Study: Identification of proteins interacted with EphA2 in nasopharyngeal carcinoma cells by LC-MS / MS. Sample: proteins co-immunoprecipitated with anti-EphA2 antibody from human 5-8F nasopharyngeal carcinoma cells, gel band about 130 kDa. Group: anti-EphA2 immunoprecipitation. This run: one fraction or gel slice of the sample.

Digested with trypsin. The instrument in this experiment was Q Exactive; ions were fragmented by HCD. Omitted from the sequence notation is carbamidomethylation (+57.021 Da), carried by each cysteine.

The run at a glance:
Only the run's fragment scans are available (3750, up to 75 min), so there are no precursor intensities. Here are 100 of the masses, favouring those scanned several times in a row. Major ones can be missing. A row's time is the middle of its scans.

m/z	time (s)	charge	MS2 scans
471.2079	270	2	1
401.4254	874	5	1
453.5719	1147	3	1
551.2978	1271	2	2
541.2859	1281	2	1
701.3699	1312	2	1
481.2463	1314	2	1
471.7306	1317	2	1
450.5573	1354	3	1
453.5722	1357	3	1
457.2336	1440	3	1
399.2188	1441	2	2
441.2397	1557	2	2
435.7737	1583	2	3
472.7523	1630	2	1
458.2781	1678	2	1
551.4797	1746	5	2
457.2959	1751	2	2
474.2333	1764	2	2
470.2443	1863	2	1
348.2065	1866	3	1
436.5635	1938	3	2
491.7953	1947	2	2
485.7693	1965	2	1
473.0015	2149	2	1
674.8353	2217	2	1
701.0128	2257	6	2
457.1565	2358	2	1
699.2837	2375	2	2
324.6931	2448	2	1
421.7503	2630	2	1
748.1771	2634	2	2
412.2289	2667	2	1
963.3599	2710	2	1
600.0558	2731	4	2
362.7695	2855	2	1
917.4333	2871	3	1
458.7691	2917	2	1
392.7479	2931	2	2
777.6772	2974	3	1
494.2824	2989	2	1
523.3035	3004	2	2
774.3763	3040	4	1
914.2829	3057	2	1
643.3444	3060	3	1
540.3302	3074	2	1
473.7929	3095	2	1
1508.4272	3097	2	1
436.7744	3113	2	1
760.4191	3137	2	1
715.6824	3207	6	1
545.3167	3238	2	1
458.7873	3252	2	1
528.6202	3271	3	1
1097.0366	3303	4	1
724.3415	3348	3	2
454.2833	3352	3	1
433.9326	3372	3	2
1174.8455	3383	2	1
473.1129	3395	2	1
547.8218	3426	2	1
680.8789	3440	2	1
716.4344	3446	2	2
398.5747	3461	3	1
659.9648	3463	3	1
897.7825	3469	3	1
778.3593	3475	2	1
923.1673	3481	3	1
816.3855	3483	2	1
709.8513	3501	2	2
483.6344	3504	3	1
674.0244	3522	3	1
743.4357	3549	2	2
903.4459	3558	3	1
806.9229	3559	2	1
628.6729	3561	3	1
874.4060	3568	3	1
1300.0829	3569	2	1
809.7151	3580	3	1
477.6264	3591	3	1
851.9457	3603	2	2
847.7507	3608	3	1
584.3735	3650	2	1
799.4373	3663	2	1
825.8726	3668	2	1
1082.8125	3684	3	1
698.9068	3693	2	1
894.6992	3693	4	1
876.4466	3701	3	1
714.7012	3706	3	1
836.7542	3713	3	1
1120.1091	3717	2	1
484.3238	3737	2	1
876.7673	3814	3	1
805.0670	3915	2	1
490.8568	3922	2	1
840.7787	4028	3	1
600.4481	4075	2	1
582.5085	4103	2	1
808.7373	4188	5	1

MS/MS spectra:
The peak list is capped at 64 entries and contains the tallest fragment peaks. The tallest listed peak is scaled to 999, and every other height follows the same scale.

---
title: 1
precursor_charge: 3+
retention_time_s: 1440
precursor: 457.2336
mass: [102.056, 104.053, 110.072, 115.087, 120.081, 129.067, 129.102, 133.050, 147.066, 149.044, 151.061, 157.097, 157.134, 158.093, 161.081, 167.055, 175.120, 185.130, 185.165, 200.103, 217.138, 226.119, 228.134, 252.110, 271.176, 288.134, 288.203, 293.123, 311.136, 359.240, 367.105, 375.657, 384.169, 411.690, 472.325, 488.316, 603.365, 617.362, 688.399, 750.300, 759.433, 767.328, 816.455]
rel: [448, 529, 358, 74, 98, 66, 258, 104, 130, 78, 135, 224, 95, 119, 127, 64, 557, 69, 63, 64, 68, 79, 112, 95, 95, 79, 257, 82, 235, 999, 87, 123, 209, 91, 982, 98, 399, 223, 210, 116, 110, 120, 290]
Fragment assignments: 175.120 (y1) | 288.203 (y2) | 359.240 (y3) | 472.325 (y4) | 603.365 (y5) | 767.328 (b6) | 384.169 (b6++) | 158.093 (y1-NH3) | 271.176 (y2-NH3) | 226.119 (b2-NH3) | 311.136 (b5-NH3++) | 750.300 (b6-NH3) | 375.657 (b6-NH3++) | 157.134 (internal LA-CO) | 185.130 (internal LA) | 252.110 (internal NH) | 102.056 (E immonium) | 104.053 (M immonium) | 110.072 (H immonium)
Call: KNHEEEMLALR 99%
Protein: Keratin, type I cytoskeletal 16 (KRT16, P08779) (or a close relative), a common contaminant

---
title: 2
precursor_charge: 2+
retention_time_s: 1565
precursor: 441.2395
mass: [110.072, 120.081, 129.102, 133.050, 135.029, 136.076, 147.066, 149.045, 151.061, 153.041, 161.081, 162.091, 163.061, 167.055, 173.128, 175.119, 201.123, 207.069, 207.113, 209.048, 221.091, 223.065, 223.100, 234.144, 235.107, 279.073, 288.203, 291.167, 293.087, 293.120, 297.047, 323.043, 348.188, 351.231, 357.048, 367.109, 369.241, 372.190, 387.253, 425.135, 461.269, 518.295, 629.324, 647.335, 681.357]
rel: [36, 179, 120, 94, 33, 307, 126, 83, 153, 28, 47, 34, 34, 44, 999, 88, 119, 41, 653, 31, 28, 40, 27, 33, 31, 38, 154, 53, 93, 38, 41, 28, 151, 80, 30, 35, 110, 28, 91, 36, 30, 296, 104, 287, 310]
Fragment assignments: 234.144 (y2) | 291.167 (y3) | 348.188 (y4) | 461.269 (y5) | 518.295 (y6) | 681.357 (y7) | 201.123 (b2) | 129.102 (y1-H2O) | 173.128 (a2) | 221.091 (internal YG) | 136.076 (Y immonium)
Call: SLYGLGGSK 99%
Protein: Keratin, type II cytoskeletal 6C (KRT6C, P48668) (or a close relative), a common contaminant

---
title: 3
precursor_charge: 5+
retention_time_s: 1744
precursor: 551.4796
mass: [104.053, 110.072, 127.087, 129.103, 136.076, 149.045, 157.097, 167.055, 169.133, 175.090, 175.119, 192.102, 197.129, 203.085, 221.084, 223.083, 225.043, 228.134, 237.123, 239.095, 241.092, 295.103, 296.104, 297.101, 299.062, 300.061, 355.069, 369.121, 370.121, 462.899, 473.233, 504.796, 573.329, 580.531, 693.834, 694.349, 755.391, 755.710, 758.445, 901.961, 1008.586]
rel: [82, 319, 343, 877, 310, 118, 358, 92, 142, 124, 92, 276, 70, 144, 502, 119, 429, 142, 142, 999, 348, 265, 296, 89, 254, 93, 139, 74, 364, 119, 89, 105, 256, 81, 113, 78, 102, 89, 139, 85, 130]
Fragment assignments: 175.119 (y1) | 573.329 (y5) | 758.445 (y7) | 1008.586 (y9) | 504.796 (y9++) | 901.961 (y17++) | 755.710 (y21+++) | 157.097 (b2) | 228.134 (b3) | 129.103 (a2) | 104.053 (M immonium) | 110.072 (H immonium)
Call: GVAM(ox)NPVEHPFGGGNHQHIGKPSTIR 90%
Protein: Large ribosomal subunit protein uL2 (RPL8, P62917)

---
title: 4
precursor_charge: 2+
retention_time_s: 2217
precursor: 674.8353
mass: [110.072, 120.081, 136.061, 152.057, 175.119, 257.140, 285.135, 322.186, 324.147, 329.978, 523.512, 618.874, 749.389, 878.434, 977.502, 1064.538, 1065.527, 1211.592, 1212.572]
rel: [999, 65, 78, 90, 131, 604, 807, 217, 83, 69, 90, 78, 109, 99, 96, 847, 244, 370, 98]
Fragment assignments: 175.119 (y1) | 322.186 (y2) | 749.389 (y6) | 878.434 (y7) | 977.502 (y8) | 1064.538 (y9) | 1211.592 (y10) | 285.135 (b2) | 257.140 (a2) | 110.072 (H immonium) | 120.081 (F immonium)
Call: HFSVEGQLEFR 99%
Protein: Heat shock protein HSP 90-beta (HSP90AB1, P08238) (or a close relative)

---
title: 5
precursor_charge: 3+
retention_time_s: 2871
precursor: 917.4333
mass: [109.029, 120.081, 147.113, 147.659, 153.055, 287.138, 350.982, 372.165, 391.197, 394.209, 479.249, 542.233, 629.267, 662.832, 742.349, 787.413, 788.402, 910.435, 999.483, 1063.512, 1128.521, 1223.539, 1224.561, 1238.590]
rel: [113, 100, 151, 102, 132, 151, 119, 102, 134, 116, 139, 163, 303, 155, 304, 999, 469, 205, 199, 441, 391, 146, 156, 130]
Fragment assignments: 147.113 (y1) | 787.413 (y7) | 394.209 (y7++) | 1063.512 (y9) | 1223.539 (y10) | 372.165 (b3) | 629.267 (b5) | 742.349 (b6) | 999.483 (b9) | 1128.521 (b10) | 910.435 (b8-H2O) | 662.832 (b12-H2O++) | 542.233 (internal PANQM) | 120.081 (F immonium)
Call: AYHEQLSVAEITNACFEPANQMVK 90%
Protein: Tubulin alpha-1B chain (TUBA1B, P68363) (or a close relative)

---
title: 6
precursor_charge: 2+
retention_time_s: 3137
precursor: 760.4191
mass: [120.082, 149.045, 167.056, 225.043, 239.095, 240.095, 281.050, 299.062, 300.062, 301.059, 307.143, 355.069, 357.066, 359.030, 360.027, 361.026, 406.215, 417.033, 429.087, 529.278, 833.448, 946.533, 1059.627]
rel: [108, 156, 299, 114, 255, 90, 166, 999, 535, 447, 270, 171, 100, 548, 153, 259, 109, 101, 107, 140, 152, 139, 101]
Fragment assignments: 307.143 (y2) | 406.215 (y3) | 833.448 (y8) | 946.533 (y9) | 1059.627 (y10) | 120.082 (F immonium)
Call: FGANAILGVSLAVCK 90%
Protein: Alpha-enolase (ENO1, P06733) (or a close relative)

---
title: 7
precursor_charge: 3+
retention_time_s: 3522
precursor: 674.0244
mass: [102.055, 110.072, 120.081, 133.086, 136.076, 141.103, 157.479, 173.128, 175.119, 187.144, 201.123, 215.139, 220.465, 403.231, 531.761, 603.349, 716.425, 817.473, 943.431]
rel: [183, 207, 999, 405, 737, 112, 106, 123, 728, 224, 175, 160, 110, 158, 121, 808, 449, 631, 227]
Fragment assignments: 175.119 (y1) | 403.231 (y3) | 603.349 (y5) | 716.425 (y6) | 817.473 (y7) | 943.431 (b10) | 141.103 (a2) | 173.128 (internal LS-CO) | 187.144 (internal LT-CO) | 201.123 (internal LS) | 215.139 (internal LT) | 110.072 (H immonium) | 120.081 (F immonium) | 136.076 (Y immonium)
Call: APFAAHGYGAFLTLSILDR 90%
Protein: Proteasome subunit beta type-2 (PSMB2, P49721)

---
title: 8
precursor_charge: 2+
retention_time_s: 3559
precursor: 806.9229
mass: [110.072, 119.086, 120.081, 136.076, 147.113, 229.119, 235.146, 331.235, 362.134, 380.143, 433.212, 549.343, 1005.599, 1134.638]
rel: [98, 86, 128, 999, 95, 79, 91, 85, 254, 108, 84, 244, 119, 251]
Fragment assignments: 147.113 (y1) | 331.235 (y3) | 549.343 (y5) | 1005.599 (y9) | 1134.638 (y10) | 380.143 (b3) | 362.134 (b3-H2O) | 229.119 (internal VE) | 120.081 (F immonium) | 136.076 (Y immonium)
Call: ESYVETELIFALAK 90%
Protein: Clathrin heavy chain 1 (CLTC, Q00610)

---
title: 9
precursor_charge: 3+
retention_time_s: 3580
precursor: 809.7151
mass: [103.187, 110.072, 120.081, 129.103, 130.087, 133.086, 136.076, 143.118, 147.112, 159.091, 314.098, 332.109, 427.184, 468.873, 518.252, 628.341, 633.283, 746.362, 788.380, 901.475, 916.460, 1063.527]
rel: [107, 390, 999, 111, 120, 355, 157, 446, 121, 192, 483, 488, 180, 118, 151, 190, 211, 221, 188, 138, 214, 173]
Fragment assignments: 147.112 (y1) | 518.252 (y4) | 633.283 (y5) | 746.362 (y6) | 916.460 (y8) | 1063.527 (y9) | 332.109 (b3) | 129.103 (y1-H2O) | 130.087 (y1-NH3) | 314.098 (b3-H2O) | 427.184 (b4-H2O) | 120.081 (F immonium)
Call: DDTIMATESEVTAFAVLDQDQK 90%
Protein: Adenosine kinase (ADK, P55263)

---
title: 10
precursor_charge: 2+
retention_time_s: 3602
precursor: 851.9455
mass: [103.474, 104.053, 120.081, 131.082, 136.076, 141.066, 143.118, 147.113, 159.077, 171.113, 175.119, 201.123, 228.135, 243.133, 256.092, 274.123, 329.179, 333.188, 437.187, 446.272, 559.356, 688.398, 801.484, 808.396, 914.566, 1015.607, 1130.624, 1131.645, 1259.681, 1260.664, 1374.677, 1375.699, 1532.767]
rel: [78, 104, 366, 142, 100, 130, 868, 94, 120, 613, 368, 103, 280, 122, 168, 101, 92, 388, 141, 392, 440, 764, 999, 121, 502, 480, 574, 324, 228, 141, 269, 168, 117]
Fragment assignments: 175.119 (y1) | 333.188 (y3) | 446.272 (y4) | 559.356 (y5) | 688.398 (y6) | 801.484 (y7) | 914.566 (y8) | 1015.607 (y9) | 1259.681 (y11) | 1532.767 (y14) | 171.113 (b2) | 228.135 (b3) | 329.179 (b4) | 143.118 (a2) | 131.082 (internal GT-CO) | 141.066 (internal GT-H2O) | 159.077 (internal GT) | 243.133 (internal IE)
Call: GLGTDEDTLIEILASR 99%
Protein: Annexin A1 (ANXA1, P04083)

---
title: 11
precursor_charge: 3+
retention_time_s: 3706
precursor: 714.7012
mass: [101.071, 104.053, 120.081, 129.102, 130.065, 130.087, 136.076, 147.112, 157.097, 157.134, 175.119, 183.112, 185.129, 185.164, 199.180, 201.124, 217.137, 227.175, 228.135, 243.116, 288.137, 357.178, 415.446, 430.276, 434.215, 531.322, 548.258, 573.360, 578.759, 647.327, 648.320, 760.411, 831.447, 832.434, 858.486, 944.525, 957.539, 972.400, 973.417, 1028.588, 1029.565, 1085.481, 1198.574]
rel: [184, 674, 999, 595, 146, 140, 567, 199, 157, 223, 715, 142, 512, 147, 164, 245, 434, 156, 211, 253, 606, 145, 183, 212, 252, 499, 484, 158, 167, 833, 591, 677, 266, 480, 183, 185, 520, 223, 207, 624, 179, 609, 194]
Fragment assignments: 175.119 (y1) | 434.215 (y3) | 548.258 (y4) | 647.327 (y5) | 760.411 (y6) | 831.447 (y7) | 944.525 (y8) | 972.400 (b9) | 1085.481 (b10) | 1198.574 (b11) | 120.081 (F immonium)
Call: GELSGHFEDLLLAIVNCVR 99%
Protein: Annexin A3 (ANXA3, P12429)

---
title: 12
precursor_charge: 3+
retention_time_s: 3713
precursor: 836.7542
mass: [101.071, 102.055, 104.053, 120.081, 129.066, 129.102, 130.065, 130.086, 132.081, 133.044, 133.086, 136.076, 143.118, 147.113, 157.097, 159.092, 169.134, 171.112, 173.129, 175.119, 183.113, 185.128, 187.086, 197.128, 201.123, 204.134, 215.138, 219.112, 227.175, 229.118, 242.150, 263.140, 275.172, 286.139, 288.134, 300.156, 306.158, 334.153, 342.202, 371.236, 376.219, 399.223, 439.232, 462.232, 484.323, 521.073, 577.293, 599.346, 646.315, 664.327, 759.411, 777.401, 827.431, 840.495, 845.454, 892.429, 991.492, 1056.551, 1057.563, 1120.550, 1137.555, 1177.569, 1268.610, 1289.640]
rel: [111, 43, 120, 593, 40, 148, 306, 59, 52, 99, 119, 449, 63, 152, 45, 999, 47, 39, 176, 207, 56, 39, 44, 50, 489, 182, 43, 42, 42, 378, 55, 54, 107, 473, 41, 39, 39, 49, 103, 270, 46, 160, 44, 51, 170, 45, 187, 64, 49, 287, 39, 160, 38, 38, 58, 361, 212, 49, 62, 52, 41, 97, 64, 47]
Fragment assignments: 147.113 (y1) | 204.134 (y2) | 275.172 (y3) | 376.219 (y4) | 577.293 (y6) | 664.327 (y7) | 777.401 (y8) | 892.429 (y9) | 229.118 (b2) | 286.139 (b3) | 399.223 (b4) | 845.454 (b7) | 129.102 (y1-H2O) | 130.086 (y1-NH3) | 646.315 (y7-H2O) | 201.123 (a2) | 101.071 (internal AG-CO) | 129.066 (internal AG) | 143.118 (internal LG-CO) | 171.112 (internal LG) | 288.134 (internal TW) | 306.158 (internal FW-CO) | 334.153 (internal FW) | 102.055 (E immonium) | 120.081 (F immonium) | 159.092 (W immonium)
Call: DLGIFWLNAAETWVDISSNTAGK 99%
Protein: Neutral alpha-glucosidase AB (GANAB, Q14697)

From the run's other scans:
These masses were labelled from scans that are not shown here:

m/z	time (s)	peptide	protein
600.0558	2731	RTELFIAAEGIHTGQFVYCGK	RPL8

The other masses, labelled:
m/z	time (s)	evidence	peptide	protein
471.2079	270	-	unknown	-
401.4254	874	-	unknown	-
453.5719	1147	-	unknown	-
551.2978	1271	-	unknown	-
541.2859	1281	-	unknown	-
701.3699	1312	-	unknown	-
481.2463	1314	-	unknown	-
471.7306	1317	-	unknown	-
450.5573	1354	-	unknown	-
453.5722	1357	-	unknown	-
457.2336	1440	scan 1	KNHEEEMLALR	KRT16 (or a close relative), a contaminant
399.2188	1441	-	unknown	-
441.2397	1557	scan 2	SLYGLGGSK	KRT6C (or a close relative), a contaminant
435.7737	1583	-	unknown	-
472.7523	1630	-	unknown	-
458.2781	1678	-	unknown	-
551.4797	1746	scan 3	GVAM(ox)NPVEHPFGGGNHQHIGKPSTIR	RPL8
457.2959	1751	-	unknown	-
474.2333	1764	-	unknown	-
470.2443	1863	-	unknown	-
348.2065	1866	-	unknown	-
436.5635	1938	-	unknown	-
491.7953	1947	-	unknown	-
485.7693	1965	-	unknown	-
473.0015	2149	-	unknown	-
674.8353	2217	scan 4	HFSVEGQLEFR	HSP90AB1 (or a close relative)
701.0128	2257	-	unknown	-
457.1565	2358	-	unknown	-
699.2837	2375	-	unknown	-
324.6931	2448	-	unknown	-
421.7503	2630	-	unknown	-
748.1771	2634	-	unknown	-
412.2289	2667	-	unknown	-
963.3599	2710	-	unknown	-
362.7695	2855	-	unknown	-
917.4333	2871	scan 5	AYHEQLSVAEITNACFEPANQMVK	TUBA1B (or a close relative)
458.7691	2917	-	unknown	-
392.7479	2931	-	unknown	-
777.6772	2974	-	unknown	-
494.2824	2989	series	probably an ethoxylated polymer, one of a series with steps of C2H4O	-
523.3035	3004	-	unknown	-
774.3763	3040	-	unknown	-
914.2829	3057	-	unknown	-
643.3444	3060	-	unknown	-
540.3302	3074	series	probably an ethoxylated polymer, one of a series with steps of C2H4O	-
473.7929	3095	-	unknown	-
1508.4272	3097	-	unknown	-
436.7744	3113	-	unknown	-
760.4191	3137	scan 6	FGANAILGVSLAVCK	ENO1 (or a close relative)
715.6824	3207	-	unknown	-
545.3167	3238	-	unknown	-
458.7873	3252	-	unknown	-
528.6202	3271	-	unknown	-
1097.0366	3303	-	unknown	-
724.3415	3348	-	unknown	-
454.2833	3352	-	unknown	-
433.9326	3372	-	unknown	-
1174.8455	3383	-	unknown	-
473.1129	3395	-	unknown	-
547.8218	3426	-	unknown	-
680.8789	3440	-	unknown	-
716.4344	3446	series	probably an ethoxylated polymer, one of a series with steps of C2H4O	-
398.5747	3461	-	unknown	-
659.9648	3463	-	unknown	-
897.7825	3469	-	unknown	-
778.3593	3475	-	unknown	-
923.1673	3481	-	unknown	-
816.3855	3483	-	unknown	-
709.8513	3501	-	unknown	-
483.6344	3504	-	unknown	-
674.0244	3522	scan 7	APFAAHGYGAFLTLSILDR	PSMB2
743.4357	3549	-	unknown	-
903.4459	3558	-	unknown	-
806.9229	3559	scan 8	ESYVETELIFALAK	CLTC
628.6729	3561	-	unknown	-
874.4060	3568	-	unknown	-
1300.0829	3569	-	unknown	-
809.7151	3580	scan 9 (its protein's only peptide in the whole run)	DDTIMATESEVTAFAVLDQDQK	ADK (rests on one peptide)
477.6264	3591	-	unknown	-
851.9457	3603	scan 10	GLGTDEDTLIEILASR	ANXA1
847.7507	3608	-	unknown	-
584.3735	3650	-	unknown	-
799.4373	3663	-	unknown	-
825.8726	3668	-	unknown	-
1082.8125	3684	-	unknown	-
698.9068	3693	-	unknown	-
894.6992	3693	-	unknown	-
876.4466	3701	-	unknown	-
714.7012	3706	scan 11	GELSGHFEDLLLAIVNCVR	ANXA3
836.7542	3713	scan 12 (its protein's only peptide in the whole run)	DLGIFWLNAAETWVDISSNTAGK	GANAB (rests on one peptide)
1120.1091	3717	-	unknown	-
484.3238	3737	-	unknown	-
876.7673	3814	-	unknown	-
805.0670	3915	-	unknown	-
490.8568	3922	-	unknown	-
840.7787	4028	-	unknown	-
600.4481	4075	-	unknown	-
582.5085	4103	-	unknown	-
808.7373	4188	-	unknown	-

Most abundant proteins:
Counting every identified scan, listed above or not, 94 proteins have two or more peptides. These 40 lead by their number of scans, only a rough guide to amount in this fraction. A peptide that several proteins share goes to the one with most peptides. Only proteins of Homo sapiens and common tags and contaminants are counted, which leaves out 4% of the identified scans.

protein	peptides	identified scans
Elongation factor 1-alpha 1 (EEF1A1, P68104) (or a close relative)	6	39
Keratin, type I cytoskeletal 9 (KRT9, P35527), a common contaminant	9	12
Keratin, type II cytoskeletal 1 (KRT1, P04264), a common contaminant	9	12
Tubulin alpha-1B chain (TUBA1B, P68363) (or a close relative)	8	12
Heat shock protein HSP 90-beta (HSP90AB1, P08238)	7	12
60 kDa heat shock protein, mitochondrial (HSPD1, P10809)	7	11
Alpha-enolase (ENO1, P06733)	4	11
Clathrin heavy chain 1 (CLTC, Q00610)	10	10
Albumin (ALB, P02769, Bos taurus), a common contaminant	8	10
Glyceraldehyde-3-phosphate dehydrogenase (GAPDH, P04406)	5	10
Keratin, type I cytoskeletal 10 (KRT10, P13645), a common contaminant	8	9
Plectin (PLEC, Q15149)	7	9
Actin, cytoplasmic 2 (ACTG1, P63261) (or a close relative)	5	8
T-complex protein 1 subunit beta (CCT2, P78371)	5	8
Keratin, type I cytoskeletal 14 (KRT14, P02533) (or a close relative), a common contaminant	6	7
Pyruvate kinase PKM (PKM, P14618)	6	7
Keratin, type I cytoskeletal 16 (KRT16, P08779), a common contaminant	5	7
Trypsin (P00761, Sus scrofa), a common contaminant	3	7
Keratin, type II cytoskeletal 6C (KRT6C, P48668) (or a close relative), a common contaminant	5	6
Eukaryotic translation initiation factor 5A-1 (EIF5A, P63241)	3	6
Vimentin (VIM, P08670)	3	6
Heat shock protein HSP 90-alpha (HSP90AA1, P07900)	2	6
Fructose-bisphosphate aldolase A (ALDOA, P04075)	5	5
Elongation factor 2 (EEF2, P13639)	5	5
Transketolase (TKT, P29401)	4	5
X-ray repair cross-complementing protein 5 (XRCC5, P13010)	4	5
Importin-5 (IPO5, O00410)	3	5
Cofilin-1 (CFL1, P23528)	3	5
L-lactate dehydrogenase B chain (LDHB, P07195)	2	5
Heterogeneous nuclear ribonucleoprotein A1 (HNRNPA1, P09651) (or a close relative)	4	4
Ubiquitin-like modifier-activating enzyme 1 (UBA1, P22314)	4	4
Tubulin beta chain (TUBB, P07437)	4	4
T-complex protein 1 subunit epsilon (CCT5, P48643)	3	4
Bifunctional glutamate/proline--tRNA ligase (EPRS1, P07814)	3	4
ATP synthase F(1) complex subunit beta, mitochondrial (ATP5F1B, P06576)	2	4
Eukaryotic initiation factor 4A-I (EIF4A1, P60842)	2	4
Keratin, type I cytoskeletal 17 (KRT17, Q04695), a common contaminant	2	4
Alpha-2-HS-glycoprotein (AHSG, P12763, Bos taurus), a common contaminant	2	4
WD repeat-containing protein 1 (WDR1, O75083)	3	3
ATP-dependent RNA helicase A (DHX9, Q08211)	3	3